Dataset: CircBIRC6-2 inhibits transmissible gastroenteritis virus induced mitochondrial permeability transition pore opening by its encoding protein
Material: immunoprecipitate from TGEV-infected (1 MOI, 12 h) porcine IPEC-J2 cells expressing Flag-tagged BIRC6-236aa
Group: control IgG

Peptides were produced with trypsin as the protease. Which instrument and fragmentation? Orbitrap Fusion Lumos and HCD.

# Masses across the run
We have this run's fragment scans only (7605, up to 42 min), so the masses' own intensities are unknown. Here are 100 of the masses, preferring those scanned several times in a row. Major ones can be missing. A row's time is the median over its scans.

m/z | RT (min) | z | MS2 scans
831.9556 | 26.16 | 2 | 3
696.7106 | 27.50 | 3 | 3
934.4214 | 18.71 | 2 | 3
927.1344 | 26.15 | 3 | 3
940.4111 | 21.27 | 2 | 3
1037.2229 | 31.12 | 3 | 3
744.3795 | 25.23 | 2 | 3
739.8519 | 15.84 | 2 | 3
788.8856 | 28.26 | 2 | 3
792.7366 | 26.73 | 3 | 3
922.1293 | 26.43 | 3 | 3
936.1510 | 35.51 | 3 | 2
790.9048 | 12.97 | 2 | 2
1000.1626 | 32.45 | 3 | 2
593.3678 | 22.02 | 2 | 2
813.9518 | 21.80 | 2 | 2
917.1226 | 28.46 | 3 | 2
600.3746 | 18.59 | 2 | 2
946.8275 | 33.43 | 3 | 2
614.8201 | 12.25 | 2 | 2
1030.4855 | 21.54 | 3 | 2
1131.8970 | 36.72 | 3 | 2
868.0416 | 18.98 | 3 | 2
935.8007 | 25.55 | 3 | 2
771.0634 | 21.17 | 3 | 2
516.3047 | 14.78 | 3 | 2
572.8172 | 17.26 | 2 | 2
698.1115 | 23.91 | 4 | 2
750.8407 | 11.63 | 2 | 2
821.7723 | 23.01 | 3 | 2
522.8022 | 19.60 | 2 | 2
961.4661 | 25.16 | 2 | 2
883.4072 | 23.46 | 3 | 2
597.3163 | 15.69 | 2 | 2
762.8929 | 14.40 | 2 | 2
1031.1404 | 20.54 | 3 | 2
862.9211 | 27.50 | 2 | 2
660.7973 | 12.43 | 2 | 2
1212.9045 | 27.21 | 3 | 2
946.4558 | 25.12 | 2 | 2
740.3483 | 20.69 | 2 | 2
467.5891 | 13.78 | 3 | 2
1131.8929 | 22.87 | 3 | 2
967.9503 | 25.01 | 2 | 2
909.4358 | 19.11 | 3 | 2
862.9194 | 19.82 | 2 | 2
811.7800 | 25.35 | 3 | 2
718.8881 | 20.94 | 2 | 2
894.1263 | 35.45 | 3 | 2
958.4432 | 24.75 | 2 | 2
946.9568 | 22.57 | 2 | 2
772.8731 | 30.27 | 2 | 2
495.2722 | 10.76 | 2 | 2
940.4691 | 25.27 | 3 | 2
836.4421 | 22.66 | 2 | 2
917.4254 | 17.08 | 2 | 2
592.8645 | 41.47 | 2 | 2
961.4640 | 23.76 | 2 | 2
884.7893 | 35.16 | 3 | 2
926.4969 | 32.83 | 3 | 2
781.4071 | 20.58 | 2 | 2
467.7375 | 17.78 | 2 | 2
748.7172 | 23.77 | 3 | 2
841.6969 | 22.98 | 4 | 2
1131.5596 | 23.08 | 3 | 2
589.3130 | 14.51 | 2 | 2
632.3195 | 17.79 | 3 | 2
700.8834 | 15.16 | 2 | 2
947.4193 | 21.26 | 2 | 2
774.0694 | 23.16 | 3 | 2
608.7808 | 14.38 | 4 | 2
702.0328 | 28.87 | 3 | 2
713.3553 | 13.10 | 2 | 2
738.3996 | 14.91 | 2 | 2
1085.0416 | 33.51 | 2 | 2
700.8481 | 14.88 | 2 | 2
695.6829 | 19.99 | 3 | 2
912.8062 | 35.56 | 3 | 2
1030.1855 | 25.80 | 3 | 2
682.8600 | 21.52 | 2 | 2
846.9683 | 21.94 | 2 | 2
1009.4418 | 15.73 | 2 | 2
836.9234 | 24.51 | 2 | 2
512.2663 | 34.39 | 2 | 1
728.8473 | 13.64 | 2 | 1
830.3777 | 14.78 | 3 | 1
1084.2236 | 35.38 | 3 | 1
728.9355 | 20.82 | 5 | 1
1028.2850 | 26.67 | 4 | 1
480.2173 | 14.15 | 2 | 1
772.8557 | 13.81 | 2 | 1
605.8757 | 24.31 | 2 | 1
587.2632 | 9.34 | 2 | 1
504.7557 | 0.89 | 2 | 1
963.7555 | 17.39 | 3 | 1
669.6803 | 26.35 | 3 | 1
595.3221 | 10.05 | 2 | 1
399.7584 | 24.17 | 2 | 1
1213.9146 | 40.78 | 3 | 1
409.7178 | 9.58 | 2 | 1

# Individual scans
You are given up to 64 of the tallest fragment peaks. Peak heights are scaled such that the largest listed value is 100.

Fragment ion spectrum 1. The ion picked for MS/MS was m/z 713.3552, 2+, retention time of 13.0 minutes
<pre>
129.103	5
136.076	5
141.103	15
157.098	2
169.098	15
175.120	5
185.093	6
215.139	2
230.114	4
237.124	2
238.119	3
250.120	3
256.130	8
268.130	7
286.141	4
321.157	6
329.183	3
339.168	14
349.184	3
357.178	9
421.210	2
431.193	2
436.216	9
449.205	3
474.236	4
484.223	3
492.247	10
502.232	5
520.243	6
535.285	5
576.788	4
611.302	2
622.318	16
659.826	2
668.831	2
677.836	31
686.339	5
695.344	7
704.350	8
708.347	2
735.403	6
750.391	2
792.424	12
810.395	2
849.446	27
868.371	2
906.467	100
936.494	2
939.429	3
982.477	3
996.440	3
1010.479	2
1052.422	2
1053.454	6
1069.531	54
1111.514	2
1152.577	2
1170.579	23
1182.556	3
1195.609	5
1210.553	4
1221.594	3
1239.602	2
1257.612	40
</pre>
Suggested sequence: APSTYGGGLSVSSSR [0.99]
Explained peaks:
y10 906.467
y11 1069.531
y13 1257.612
y14 2+ 677.836
y9 849.446
y12 1170.579
y6 622.318
b2 169.098
a2 141.103
b4-H2O 339.168
y8 792.424
a5 492.247
y4 436.216
b4 357.178
b3 256.130
prec-H2O 2+ 704.350
internal PST-H2O 268.130
y7 735.403
internal PS 185.093
b5 520.243
imm. Y 136.076
y1 175.120
b5-H2O 502.232
y5 535.285
internal PST 286.141
y12-H2O 2+ 576.788
b3-H2O 238.119
y3 349.184
a4 329.183
internal PSTY 449.205
y14-H2O 2+ 668.831
y13-H2O 1239.602
y12-H2O 1152.577
internal PS-CO 157.098

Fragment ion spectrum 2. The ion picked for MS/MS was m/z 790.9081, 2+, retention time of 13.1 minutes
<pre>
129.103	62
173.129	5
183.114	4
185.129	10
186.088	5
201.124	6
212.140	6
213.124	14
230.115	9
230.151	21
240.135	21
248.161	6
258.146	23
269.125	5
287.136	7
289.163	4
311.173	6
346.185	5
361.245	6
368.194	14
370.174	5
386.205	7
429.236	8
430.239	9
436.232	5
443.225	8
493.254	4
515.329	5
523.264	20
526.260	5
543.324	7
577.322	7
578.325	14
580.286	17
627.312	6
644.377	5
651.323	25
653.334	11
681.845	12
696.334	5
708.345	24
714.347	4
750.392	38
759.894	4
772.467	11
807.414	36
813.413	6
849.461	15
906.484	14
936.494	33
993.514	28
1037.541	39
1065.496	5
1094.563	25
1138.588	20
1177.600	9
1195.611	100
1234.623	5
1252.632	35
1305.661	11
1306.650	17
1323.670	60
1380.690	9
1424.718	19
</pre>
Suggested sequence: [Carbamidomethyl]-VTQGTTSVVQSFNR [0.80] or something else [0.20]
Explained peaks:
y11 1195.611
a1 129.103
y12 1323.670
y9 1037.541
y6 750.392
y8 936.494
y5 651.323
b2 258.146
a2 230.151
b2-H2O 240.135
y10 1138.588
y4 523.264
y13 1424.718
y12-NH3 1306.650
y7 849.461
b3-H2O 368.194
y12-H2O 2+ 653.334
y12-H2O 1305.661
y11-H2O 1177.600
internal TQ 230.115
b4 443.225
b3 386.205
internal TQG 287.136
b6-H2O 627.312
b8-H2O 813.413
y3 436.232
b5-H2O 526.260
internal QG 186.088
internal TQG-H2O 269.125
y2 289.163
b7-H2O 714.347

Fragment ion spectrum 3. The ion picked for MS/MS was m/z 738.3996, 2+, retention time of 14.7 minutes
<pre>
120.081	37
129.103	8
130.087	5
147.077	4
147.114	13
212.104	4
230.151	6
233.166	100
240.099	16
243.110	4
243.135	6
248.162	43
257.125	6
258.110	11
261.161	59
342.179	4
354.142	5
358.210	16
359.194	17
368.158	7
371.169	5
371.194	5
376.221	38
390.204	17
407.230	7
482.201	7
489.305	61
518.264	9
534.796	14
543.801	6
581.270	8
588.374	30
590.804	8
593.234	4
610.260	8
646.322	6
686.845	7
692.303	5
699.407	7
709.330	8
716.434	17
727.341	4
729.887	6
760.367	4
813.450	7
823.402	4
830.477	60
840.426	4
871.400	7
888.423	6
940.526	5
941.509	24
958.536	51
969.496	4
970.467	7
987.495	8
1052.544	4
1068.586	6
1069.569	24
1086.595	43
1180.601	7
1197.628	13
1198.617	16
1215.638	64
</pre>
Suggested sequence: FLEQQNQVLQTK [0.99]
Explained peaks:
a2 233.166
y10 1215.638
y4 489.305
y7 830.477
b2 261.161
y8 958.536
y2 248.162
y9 1086.595
y3 376.221
imm. F 120.081
y5 588.374
y8-NH3 941.509
y9-NH3 1069.569
y6 716.434
b3 390.204
y3-NH3 359.194
internal EQ-H2O 240.099
y3-H2O 358.210
y10-NH3 1198.617
y9-H2O 2+ 534.796
y1 147.114
y10-H2O 1197.628
internal EQ 258.110
b4 518.264
y1-H2O 129.103
b8 987.495
y6-NH3 699.407
y7-NH3 2+ 407.230
b7-NH3 871.400
b8-NH3 970.467
y7-NH3 813.450
prec-NH3 2+ 729.887
y2-H2O 230.151
internal LE 243.135
b5 646.322
internal QQ 257.125
y9 2+ 543.801
y9-H2O 1068.586
b7 888.423
y1-NH3 130.087
y8-H2O 940.526
internal QQN 371.169
internal LEQ 371.194
internal NQV 342.179
internal QN 243.110
b6 760.367

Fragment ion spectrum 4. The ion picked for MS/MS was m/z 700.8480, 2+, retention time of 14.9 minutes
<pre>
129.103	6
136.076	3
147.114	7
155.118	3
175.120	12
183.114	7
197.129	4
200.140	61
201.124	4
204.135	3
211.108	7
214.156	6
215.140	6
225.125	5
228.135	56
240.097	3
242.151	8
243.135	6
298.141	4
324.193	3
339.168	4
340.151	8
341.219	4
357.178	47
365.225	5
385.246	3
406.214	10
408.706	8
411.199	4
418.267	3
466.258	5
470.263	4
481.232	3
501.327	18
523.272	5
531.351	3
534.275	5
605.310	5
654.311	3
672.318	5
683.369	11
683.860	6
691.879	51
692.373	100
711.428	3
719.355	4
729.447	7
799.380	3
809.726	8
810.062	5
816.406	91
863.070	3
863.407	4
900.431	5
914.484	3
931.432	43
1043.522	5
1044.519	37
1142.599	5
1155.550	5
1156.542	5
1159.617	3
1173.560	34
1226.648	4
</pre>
Suggested sequence: NLEIDPNAQC[Carbamidomethyl]VK [0.99]
Explained peaks:
y7 816.406
a2 200.140
b2 228.135
b3 357.178
y8 931.432
y9 1044.519
y10 1173.560
y3 406.214
b3-NH3 340.151
y7 2+ 408.706
y1 147.114
b2-NH3 211.108
y1-H2O 129.103
internal LE 243.135
internal LE-CO 215.140
y5 605.310
y10-NH3 1156.542
y4 534.275
internal LE-H2O 225.125
y10-H2O 1155.550
b4 470.263
y6 719.355
internal PNAQ 411.199
b3-H2O 339.168
y7-NH3 799.380

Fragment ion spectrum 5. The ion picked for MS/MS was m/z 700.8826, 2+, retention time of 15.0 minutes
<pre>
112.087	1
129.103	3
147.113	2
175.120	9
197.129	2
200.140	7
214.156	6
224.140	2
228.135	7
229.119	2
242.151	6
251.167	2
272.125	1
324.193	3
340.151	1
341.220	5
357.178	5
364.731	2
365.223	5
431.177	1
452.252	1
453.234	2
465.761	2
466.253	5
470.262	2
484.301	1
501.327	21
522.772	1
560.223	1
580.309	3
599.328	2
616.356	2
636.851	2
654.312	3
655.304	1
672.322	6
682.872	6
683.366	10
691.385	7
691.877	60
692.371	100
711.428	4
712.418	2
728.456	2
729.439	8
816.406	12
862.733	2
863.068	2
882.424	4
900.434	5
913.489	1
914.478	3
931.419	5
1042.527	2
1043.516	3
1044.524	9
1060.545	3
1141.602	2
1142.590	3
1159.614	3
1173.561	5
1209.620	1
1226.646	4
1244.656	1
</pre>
Suggested sequence: QLVESDIN[Deamidated]GLRR [0.50] or QLVESDLN[Deamidated]GLRR [0.50]
Leucine and isoleucine cannot be told apart here.
Explained peaks (first sequence):
prec-NH3 2+ 692.371
prec-H2O 2+ 691.877
y4 501.327
y1 175.120
y6 729.439
b2 242.151
a2 214.156
b6 672.322
y6 2+ 365.223
b3 341.220
y8 2+ 466.253
b8 900.434
b8-H2O 882.424
b11 1226.646
y9-NH3 1043.516
b6-H2O 654.312
b3-NH3 324.193
y10-NH3 1142.590
y10 1159.614
y10 2+ 580.309
y9 1060.545
y8-NH3 914.478
b4-NH3 453.234
y10-H2O 1141.602
b4 470.262
y11 2+ 636.851
internal VE 229.119
y9-H2O 1042.527
y5-NH3 599.328
y5 616.356
b2-H2O 224.140
y6-NH3 712.418
y8-H2O 913.489
imm. R-NH3 112.087
internal VESD 431.177
b4-H2O 452.252
b11-NH3 1209.620
y4-NH3 484.301

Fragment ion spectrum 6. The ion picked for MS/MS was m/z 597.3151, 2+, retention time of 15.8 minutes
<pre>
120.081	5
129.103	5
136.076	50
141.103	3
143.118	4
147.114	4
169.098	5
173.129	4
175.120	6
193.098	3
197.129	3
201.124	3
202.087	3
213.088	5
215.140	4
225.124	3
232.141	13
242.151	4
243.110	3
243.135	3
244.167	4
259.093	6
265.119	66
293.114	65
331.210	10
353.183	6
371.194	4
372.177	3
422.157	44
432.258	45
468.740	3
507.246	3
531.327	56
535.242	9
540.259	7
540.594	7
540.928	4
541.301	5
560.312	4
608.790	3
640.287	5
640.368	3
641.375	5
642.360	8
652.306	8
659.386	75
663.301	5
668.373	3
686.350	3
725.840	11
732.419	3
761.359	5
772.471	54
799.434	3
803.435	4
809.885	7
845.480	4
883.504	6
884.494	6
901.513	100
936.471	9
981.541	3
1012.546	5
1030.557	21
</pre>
Suggested sequence: YEELQVTVGR [0.99]
Explained peaks:
y8 901.513
y6 659.386
a2 265.119
b2 293.114
y5 531.327
y7 772.471
imm. Y 136.076
y4 432.258
b3 422.157
y9 1030.557
y2 232.141
y3 331.210
b4 535.242
y6-NH3 642.360
y8-NH3 884.494
internal ELQ-H2O 353.183
y8-H2O 883.504
internal EE 259.093
y1 175.120
b5 663.301
y6-H2O 641.375
y9-H2O 1012.546
internal ELQ 371.194
internal LQ 242.151
internal VT-CO 173.129
internal EL-CO 215.140
internal EL 243.135
a4 507.246
internal EL-H2O 225.124
internal EEL 372.177
internal VT 201.124

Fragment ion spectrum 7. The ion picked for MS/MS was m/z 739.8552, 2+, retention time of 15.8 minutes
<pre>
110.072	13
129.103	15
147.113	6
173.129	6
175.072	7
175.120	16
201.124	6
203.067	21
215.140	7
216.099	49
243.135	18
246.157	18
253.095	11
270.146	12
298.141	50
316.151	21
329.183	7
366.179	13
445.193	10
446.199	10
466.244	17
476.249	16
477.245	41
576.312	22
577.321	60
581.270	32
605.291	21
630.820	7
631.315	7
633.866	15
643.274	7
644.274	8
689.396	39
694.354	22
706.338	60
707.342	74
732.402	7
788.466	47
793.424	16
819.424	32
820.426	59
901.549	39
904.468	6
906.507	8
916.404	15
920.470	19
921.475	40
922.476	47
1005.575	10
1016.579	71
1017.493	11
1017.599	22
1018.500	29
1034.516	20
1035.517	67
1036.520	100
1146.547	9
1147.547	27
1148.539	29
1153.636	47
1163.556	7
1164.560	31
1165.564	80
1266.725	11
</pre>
Suggested sequence: DSLENTLTETEAR [0.99]
Explained peaks:
y6 706.338
b3-H2O 298.141
y7 819.424
y5 605.291
b2 203.067
b3 316.151
y9 1034.516
y8 920.470
y2 246.157
y1 175.120
y4 476.249
y9-NH3 1017.493
b4 445.193
a2 175.072
y10 1163.556
internal NTL 329.183

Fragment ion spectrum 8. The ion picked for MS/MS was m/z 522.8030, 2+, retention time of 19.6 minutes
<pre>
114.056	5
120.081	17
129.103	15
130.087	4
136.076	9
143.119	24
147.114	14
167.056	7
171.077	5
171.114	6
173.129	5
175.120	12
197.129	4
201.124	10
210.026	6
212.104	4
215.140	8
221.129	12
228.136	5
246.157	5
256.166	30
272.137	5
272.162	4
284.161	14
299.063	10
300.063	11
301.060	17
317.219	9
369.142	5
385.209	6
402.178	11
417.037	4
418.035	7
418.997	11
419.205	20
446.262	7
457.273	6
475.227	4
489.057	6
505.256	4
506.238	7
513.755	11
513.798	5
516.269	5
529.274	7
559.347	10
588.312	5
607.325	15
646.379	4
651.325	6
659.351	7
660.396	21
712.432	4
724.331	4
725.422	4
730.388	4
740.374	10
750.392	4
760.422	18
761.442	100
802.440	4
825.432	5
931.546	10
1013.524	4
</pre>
Suggested sequence: [Acetyl]-AGITTIEAVK [0.99]
Explained peaks:
y7 761.442
a3 256.166
y6 660.396
y1-H2O 129.103
y1 147.114
b3 284.161
y5 559.347
y9 931.546
y3 317.219
y4 446.262
b4 385.209
y9-H2O 2+ 457.273
prec-H2O 2+ 513.798
b1 114.056
b2 171.077
internal GIT 272.162
y1-NH3 130.087

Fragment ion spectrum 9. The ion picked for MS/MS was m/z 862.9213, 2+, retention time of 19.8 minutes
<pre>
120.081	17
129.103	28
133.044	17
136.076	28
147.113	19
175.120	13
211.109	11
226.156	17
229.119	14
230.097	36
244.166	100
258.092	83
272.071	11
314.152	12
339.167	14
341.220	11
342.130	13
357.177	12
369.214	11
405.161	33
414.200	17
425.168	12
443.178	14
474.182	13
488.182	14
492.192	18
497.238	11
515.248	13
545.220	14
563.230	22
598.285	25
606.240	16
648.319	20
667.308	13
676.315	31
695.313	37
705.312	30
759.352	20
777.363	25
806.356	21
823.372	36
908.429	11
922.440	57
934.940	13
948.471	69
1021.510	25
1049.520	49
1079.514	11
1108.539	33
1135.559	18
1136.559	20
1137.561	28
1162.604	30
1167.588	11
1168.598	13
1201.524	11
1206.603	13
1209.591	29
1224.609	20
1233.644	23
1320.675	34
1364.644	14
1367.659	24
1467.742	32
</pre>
Suggested sequence: PC[Carbamidomethyl]FSALTPDETYVPK [0.99]
Explained peaks:
y2 244.166
b2 258.092
y8 948.471
y9 1049.520
a2 230.097
y12 1320.675
b3 405.161
y13 1467.742
b6 676.315
y10 1162.604
internal PDETYV 705.312
y1-H2O 129.103
imm. Y 136.076
b7 777.363
y11 1233.644
b5 563.230
a6 648.319
b7-H2O 759.352
y1 147.113
b4 492.192
imm. F 120.081
imm. C(cam) 133.044
y2-H2O 226.156
internal PDETY 606.240
b5-H2O 545.220
internal TPDE 443.178
b4-H2O 474.182
internal PDE 342.130
b11-H2O 1201.524

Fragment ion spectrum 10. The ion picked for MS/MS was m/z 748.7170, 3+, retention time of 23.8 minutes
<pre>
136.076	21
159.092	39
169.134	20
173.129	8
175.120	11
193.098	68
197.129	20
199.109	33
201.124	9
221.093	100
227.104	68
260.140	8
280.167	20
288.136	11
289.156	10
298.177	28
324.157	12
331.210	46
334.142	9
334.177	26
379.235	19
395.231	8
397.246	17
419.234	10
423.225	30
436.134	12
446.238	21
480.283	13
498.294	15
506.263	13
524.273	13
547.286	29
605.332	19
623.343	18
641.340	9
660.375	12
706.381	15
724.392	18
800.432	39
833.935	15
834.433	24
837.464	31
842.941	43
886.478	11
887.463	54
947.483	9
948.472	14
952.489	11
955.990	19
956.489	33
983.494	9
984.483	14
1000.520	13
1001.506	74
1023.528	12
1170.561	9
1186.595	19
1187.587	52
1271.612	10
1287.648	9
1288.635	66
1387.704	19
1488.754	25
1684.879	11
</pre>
Suggested sequence: GYLPEPVTVTWNSGTLTN[Ammonia-loss]GVR [0.70] or something else [0.30]
Explained peaks:
b2 221.093
y10 1001.506
internal PE 227.104
a2 193.098
y12 1288.635
y9 887.463
y11 1187.587
y3 331.210
y16 2+ 842.941
imm. W 159.092
y8 800.432
internal PE-CO 199.109
y18 2+ 13C 956.489
internal PEPV 423.225
internal PVT 298.177
b3 334.177
y14 1488.754
y16-NH3 2+ 834.433
imm. Y 136.076
internal PVT-H2O 280.167
internal PV 197.129
internal PV-CO 169.134
y18 2+ 955.990
y13 1387.704
internal PEPVTV 623.343
internal PVTV 397.246
internal PVTVT 498.294
y16-H2O 2+ 833.935
y10-NH3 984.483
internal PEPVT 524.273
internal PEP 324.157
internal TW 288.136
y16 1684.879
y1 175.120
y12-NH3 1271.612
internal VT 201.124
y10-H2O 983.494
y18-NH3 2+ 947.483
y11-NH3 1170.561
internal TW-CO 260.140
internal VT-CO 173.129

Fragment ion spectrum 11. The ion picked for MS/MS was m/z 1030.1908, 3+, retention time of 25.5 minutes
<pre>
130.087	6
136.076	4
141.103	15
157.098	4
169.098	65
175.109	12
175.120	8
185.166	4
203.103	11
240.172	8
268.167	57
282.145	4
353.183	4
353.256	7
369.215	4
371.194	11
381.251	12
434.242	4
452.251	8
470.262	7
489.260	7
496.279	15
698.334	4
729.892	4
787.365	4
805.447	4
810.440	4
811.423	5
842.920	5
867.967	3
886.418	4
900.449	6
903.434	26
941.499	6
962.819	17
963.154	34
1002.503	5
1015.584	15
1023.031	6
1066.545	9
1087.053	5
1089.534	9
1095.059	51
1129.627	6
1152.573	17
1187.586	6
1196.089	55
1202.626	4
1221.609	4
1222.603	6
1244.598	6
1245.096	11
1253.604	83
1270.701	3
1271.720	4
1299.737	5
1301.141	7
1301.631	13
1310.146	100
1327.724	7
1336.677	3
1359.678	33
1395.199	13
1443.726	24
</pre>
Suggested sequence: TTPAVLDSDGSYFLYNK[Methyl]LSVPTSEWQR [0.90]
Explained peaks:
y22 2+ 1310.146
y21 2+ 1253.604
internal PA 169.098
internal PAV 268.167
y20 2+ 1196.089
y18 2+ 1095.059
y25 3+ 13C 963.154
y23 2+ 1359.678
y7 903.434
y25 2+ 1443.726
y19 2+ 1152.573
y25 3+ 962.819
internal PAVLD 496.279
internal PA-CO 141.103
y24 2+ 1395.199
y22-NH3 2+ 1301.631
a2 175.109
internal PAVL 381.251
b4 371.194
b2 203.103
y21-NH3 2+ 1245.096
y9 1089.534
y17 2+ 1066.545
y1 175.120
b5-H2O 452.251
y3 489.260
b5 470.262
y22-H2O 2+ 1301.141
y20-NH3 2+ 1187.586
y15 2+ 941.499
y21-H2O 2+ 1244.598
y16 2+ 1023.031
y8 1002.503
y13 2+ 811.423
y10 1202.626
imm. Y 136.076
y12 2+ 729.892
b3-H2O 282.145
internal TPAV 369.215
b4-H2O 353.183
y14 2+ 867.967

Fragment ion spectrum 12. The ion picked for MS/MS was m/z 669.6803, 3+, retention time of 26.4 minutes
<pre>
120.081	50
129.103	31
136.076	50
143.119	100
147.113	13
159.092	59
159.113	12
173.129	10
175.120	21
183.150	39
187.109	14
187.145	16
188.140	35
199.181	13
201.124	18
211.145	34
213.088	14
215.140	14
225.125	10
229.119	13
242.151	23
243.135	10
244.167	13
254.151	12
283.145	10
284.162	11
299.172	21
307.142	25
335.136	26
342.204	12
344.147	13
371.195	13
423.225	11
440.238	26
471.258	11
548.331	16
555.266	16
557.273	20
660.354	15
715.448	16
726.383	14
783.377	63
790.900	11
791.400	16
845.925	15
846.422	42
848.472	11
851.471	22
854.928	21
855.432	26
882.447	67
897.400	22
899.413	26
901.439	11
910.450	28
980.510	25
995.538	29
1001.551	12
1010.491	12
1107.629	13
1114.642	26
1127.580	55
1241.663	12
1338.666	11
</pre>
Suggested sequence: [Carbamidomethyl]-LQQELDDLLVDLDHQR [0.65] or something else [0.35]
Explained peaks:
a1 143.119
y7 882.447
y6 783.377
y14-NH3 2+ 846.422
y8 995.538
y15-NH3 2+ 910.450
y3 440.238
b7 899.413
y14 2+ 13C 855.432
y14 2+ 854.928
y1 175.120
b2 299.172
y13 2+ 13C 791.400
y4 555.266
y14-H2O 2+ 845.925
y12 2+ 726.383
internal LDD 344.147
internal QEL 371.195
internal DLL 342.204
y13 2+ 790.900
y11 1338.666

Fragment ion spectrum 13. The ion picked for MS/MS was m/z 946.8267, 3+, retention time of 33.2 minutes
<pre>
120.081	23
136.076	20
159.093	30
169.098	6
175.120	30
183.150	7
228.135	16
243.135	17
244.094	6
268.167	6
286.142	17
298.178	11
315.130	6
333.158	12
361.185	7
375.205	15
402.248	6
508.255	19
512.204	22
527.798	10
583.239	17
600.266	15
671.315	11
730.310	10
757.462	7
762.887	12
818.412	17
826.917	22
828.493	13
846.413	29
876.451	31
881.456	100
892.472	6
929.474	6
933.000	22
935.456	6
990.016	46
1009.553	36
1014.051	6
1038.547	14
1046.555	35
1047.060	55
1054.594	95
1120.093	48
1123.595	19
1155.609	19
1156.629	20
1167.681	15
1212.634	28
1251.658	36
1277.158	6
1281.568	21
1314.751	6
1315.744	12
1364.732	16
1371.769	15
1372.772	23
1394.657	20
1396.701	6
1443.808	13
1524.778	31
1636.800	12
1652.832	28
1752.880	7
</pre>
Suggested sequence: GDLENAFLNLVQC[Carbamidomethyl]IQNKPLYFADR [0.90]
Explained peaks:
y7 881.456
y17 2+ 13C 1047.060
y18 2+ 1120.093
y16 2+ 990.016
y8 1009.553
y10 1251.658
y17 2+ 1046.555
y12 1524.778
y14 2+ 876.451
y1 175.120
y13 1652.832
y20 2+ 1212.634
imm. F 120.081
y15 2+ 933.000
y13 2+ 826.917
b5-NH3 512.204
imm. Y 136.076
y9 1123.595
y4 508.255
y19 2+ 1155.609
y13-NH3 2+ 818.412
internal LE 243.135
b3 286.142
b6-NH3 583.239
internal LN 228.135
y11 1364.732
b6 600.266
internal FLN 375.205
internal NAF 333.158
y12 2+ 762.887
y5 671.315
b7-NH3 730.310
y3 361.185
internal EN 244.094
internal ENA 315.130
y21 2+ 1277.158

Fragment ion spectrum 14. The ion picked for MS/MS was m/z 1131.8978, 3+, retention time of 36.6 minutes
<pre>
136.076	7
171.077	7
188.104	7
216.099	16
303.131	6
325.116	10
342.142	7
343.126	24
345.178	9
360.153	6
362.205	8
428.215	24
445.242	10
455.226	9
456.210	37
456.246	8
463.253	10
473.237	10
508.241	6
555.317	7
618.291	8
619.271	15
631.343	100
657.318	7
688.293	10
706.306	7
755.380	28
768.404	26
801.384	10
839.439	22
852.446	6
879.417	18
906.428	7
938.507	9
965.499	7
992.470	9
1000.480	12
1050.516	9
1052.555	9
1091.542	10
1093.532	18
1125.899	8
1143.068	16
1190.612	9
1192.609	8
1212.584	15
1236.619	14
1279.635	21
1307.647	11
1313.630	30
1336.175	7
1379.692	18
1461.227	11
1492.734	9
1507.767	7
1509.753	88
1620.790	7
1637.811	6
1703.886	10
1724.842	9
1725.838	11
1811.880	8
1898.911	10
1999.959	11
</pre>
Suggested sequence: QSSGLYSLSSVVSVTSSSQPVTC[Carbamidomethyl]NVAHPATNTK [0.99]
Explained peaks:
y6 631.343
y14 1509.753
b5-NH3 456.210
y12 1313.630
y14 2+ 755.380
y7 768.404
b4-NH3 343.126
y8 839.439
y25 2+ 1279.635
y27 2+ 1379.692
y21 2+ 1093.532
b2 216.099
y22 2+ 1143.068
b6-NH3 619.271
y11 1212.584
y19 2+ 1000.480
y19 1999.959
y16 13C 1725.838
y28 2+ 1461.227
y18 1898.911
b11-H2O 1091.542
y4-H2O 445.242
y4 463.253
b5 473.237
y14-NH3 1492.734
b12-H2O 1190.612
y10 1052.555
b10-H2O 992.470
b5-H2O 455.226
y3-NH3 345.178
y16 1724.842
y9 938.507
b6-H2O 618.291
y3 362.205
y23 2+ 1192.609
y17 1811.880
prec-H2O 3+ 1125.899
b4-H2O 342.142
y12 2+ 657.318
a2 188.104
b7-NH3 706.306
y15-NH3 1620.790
imm. Y 136.076
y26 2+ 1336.175
y15 1637.811
b4 360.153
b3 303.131

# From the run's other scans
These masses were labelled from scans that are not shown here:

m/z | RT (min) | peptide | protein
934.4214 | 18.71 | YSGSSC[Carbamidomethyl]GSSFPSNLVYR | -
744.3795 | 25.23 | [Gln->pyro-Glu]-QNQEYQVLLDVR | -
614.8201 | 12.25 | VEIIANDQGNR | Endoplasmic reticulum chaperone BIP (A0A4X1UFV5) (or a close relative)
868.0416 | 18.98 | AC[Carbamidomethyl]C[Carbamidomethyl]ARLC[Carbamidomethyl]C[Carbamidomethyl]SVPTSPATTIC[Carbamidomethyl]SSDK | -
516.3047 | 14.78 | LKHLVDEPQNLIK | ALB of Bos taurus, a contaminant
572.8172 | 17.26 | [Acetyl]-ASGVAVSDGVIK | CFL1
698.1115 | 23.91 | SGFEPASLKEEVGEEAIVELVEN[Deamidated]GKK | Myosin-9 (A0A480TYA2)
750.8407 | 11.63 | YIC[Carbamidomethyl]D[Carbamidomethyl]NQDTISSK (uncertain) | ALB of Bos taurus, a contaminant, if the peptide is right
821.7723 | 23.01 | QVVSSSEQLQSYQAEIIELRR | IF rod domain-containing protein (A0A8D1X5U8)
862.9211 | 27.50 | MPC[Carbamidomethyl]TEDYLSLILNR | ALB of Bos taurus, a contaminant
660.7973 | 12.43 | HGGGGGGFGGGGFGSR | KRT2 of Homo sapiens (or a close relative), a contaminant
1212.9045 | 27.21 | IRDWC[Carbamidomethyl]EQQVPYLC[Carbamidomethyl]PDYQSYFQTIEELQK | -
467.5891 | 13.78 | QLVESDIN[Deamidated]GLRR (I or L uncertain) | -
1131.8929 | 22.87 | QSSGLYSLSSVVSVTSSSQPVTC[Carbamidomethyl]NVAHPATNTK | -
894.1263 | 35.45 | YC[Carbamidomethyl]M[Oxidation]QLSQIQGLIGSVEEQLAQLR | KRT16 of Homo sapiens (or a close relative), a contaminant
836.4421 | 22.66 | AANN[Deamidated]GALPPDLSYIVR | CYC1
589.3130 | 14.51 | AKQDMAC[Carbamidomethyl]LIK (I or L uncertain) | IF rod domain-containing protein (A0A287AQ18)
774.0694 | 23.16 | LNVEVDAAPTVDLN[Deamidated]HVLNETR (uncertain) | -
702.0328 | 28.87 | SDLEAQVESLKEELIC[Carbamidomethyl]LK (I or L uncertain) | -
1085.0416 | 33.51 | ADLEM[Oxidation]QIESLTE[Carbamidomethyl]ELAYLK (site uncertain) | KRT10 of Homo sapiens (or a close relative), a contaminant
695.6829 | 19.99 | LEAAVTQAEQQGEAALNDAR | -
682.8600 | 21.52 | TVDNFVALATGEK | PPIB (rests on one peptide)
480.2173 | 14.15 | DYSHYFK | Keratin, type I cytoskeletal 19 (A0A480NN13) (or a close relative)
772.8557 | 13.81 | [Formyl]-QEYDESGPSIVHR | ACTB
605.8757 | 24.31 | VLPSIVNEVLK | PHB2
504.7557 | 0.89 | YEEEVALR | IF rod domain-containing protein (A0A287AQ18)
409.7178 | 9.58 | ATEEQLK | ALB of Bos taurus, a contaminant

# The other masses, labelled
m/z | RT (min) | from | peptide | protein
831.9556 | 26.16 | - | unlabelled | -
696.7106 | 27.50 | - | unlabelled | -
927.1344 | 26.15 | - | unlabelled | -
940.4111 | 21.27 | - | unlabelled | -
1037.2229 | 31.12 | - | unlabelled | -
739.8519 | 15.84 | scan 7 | DSLENTLTETEAR | -
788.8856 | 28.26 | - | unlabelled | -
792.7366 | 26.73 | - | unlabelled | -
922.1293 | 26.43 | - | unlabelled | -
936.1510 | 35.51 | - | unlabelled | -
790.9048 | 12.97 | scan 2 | [Carbamidomethyl]-VTQGTTSVVQSFNR (uncertain) | -
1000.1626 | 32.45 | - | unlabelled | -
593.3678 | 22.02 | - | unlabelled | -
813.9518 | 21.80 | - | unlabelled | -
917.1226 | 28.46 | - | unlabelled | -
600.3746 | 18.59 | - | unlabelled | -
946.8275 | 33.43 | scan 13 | GDLENAFLNLVQC[Carbamidomethyl]IQNKPLYFADR | ANXA2
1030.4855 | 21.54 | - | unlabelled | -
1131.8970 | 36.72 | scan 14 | QSSGLYSLSSVVSVTSSSQPVTC[Carbamidomethyl]NVAHPATNTK | -
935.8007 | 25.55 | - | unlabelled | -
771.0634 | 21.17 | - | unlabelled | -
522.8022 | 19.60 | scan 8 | [Acetyl]-AGITTIEAVK | TPM3
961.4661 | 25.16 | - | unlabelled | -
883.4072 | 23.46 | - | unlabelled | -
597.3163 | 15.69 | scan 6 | YEELQVTVGR | KRT2 of Homo sapiens (or a close relative), a contaminant
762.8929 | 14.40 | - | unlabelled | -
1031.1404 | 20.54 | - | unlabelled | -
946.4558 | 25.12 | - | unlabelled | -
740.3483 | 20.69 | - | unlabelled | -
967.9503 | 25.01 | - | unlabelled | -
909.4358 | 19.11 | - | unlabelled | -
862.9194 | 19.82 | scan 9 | PC[Carbamidomethyl]FSALTPDETYVPK | ALB of Bos taurus, a contaminant
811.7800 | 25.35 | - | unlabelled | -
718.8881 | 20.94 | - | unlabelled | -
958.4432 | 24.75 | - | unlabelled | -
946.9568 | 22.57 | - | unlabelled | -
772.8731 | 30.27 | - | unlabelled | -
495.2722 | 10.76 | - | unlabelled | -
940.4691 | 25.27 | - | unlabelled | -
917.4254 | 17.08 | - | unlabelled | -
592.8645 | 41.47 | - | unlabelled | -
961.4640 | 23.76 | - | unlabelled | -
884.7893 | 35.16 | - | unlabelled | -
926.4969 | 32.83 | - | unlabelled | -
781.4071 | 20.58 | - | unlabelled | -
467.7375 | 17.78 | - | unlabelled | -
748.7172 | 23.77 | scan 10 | GYLPEPVTVTWNSGTLTN[Ammonia-loss]GVR (uncertain) | -
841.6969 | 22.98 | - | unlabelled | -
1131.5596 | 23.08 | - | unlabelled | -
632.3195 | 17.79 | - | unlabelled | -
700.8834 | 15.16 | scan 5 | QLVESDIN[Deamidated]GLRR (I or L uncertain) | -
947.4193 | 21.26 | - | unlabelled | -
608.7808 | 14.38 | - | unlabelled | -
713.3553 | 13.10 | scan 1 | APSTYGGGLSVSSSR | KRT14 of Homo sapiens (or a close relative), a contaminant
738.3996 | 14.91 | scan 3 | FLEQQNQVLQTK | KRT1 of Homo sapiens (or a close relative), a contaminant
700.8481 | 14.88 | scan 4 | NLEIDPNAQC[Carbamidomethyl]VK | IF rod domain-containing protein (A0A287AQ18)
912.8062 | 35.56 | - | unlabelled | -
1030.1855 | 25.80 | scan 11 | TTPAVLDSDGSYFLYNK[Methyl]LSVPTSEWQR | -
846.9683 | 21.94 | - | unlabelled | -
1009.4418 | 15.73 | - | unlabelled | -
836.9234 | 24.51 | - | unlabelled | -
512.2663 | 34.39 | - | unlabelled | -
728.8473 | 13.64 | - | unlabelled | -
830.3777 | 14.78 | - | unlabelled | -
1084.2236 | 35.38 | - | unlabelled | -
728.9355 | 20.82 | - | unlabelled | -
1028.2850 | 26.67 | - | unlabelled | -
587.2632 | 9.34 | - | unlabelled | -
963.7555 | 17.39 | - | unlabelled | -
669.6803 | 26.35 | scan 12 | [Carbamidomethyl]-LQQELDDLLVDLDHQR (uncertain) | Myosin-9 (A0A480TYA2), if the peptide is right
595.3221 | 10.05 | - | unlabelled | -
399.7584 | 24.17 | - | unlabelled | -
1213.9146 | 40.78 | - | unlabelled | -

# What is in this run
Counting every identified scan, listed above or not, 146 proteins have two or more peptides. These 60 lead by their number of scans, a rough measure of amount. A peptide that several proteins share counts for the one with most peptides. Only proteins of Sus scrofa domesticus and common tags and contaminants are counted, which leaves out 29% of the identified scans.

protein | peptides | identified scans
Albumin (ALB, P02769, Bos taurus), a common contaminant | 83 | 409
Keratin, type II cytoskeletal 1 (KRT1, P04264, Homo sapiens), a common contaminant | 46 | 97
IF rod domain-containing protein (LOC100523123, A0A287AQ18) | 38 | 91
Keratin, type I cytoskeletal 10 (KRT10, P13645, Homo sapiens), a common contaminant | 32 | 77
Myosin-9 (A0A480TYA2) | 60 | 75
Actin, cytoplasmic 1 (ACTB, Q6QAQ1) | 26 | 75
Keratin, type II cytoskeletal 7 (A0A4X1WC36) | 39 | 57
Keratin, type I cytoskeletal 9 (KRT9, P35527, Homo sapiens), a common contaminant | 30 | 57
Keratin, type I cytoskeletal 19 (A0A480NN13) | 25 | 37
Keratin, type II cytoskeletal 2 epidermal (KRT2, P35908, Homo sapiens), a common contaminant | 28 | 36
Alpha-S1-casein (CSN1S1, P02662, Bos taurus), a common contaminant | 7 | 35
Annexin A2 (ANXA2, P19620) | 17 | 23
Keratin 18 (KRT18, A0A4X1WBK2) | 15 | 21
Endoplasmic reticulum chaperone BIP (A0A4X1UFV5) | 19 | 20
Tropomyosin 3 (TPM3, A0A0B8RZ16) | 16 | 17
Keratin, type II cytoskeletal 8 (A0A480KAI2) | 11 | 17
Beta-lactoglobulin (LGB, P02754, Bos taurus), a common contaminant | 9 | 17
Immunoglobulin G-binding protein G (spg, P06654, Streptococcus sp.), a common contaminant | 8 | 17
IF rod domain-containing protein (LOC100516036, A0A8D1X5U8) | 5 | 17
Nucleolin (A0A480E602) | 13 | 15
Keratin, type I cytoskeletal 14 (KRT14, P02533, Homo sapiens), a common contaminant | 12 | 15
Alpha-S2-casein (CSN1S2, P02663, Bos taurus), a common contaminant | 7 | 15
Heat shock protein family A (Hsp70) member 8 (HSPA8, A0A286ZWK2) | 13 | 14
Keratin, type II cytoskeletal 5 (KRT5, P13647, Homo sapiens), a common contaminant | 10 | 14
Kappa-casein (CSN3, P02668, Bos taurus), a common contaminant | 8 | 14
Pyruvate kinase (PKM, A0A0B8S031) | 11 | 13
Stress-70 protein, mitochondrial (HSPA9, A0A287ADJ2) | 10 | 13
Tubulin alpha-1B chain (TUBA1B, Q2XVP4) | 11 | 12
Coronin (CORO1C, A0A8D1BY18) | 10 | 12
Granulin (A0A8D1HG77) | 9 | 11
ATP synthase F(1) complex subunit alpha, mitochondrial (ATP5F1A, P80021) | 9 | 10
Cofilin-1 (CFL1, P10668) | 8 | 10
Annexin A1 (ANXA1, P19619) | 9 | 9
Keratin, type I cytoskeletal 16 (KRT16, P08779, Homo sapiens), a common contaminant | 8 | 9
Tubulin beta chain (TUBB, Q767L7) | 7 | 9
Elongation factor 1-alpha (EEF1A, Q0PY11) | 7 | 9
Glyceraldehyde-3-phosphate dehydrogenase (GAPDH, P00355) | 6 | 8
60 kDa heat shock protein, mitochondrial (F1SMZ7) | 7 | 7
Protein disulfide-isomerase (grp-58, E1CAJ5) | 7 | 7
Peptidyl-prolyl cis-trans isomerase A (PPIA, P62936) | 6 | 7
Histone H2A (A0A4X1SJ18) | 5 | 7
Endoplasmin (HSP90B1, Q29092) | 6 | 6
Keratin, type II cytoskeletal 6A (KRT6A, P02538, Homo sapiens), a common contaminant | 6 | 6
Myosin light polypeptide 6 (MYL6, P60662) | 5 | 6
ATP synthase subunit beta (ATP5F1B, K7GLT8) | 5 | 6
40S ribosomal protein S8 (RPS8, A0A4X1W9D1) | 5 | 6
Protein disulfide-isomerase (P4HB, A0A8D1DZH8) | 4 | 6
Aspartate aminotransferase, mitochondrial (GOT2, P00506) | 5 | 5
Non-selective voltage-gated ion channel VDAC2 (VDAC2, Q9MZ15) | 5 | 5
ADP/ATP translocase 3 (SLC25A6, Q6QRN9) | 5 | 5
Glutathione S-transferase P (GSTP1, P80031) | 5 | 5
Dolichyl-diphosphooligosaccharide--protein glycosyltransferase subunit 1 (RPN1, Q9GMB0) | 5 | 5
phosphopyruvate hydratase (ENO1, A0A0B8RSY9) | 5 | 5
Ras GTPase-activating-like protein IQGAP1 (ZNF774, A0A8D1QUC7) | 5 | 5
General transcription factor II-I (A0A8D0HYJ6) | 5 | 5
Alpha-actinin-1 (A0A8D0Z9E8) | 5 | 5
Ezrin (A0A480UUL9) | 5 | 5
Heterogeneous nuclear ribonucleoprotein K (HNRNPK, A0A8D0RY22) | 5 | 5
Junction plakoglobin (Jup, Q8WNW3) | 4 | 5
Beta-casein (CSN2, P02666, Bos taurus), a common contaminant | 4 | 5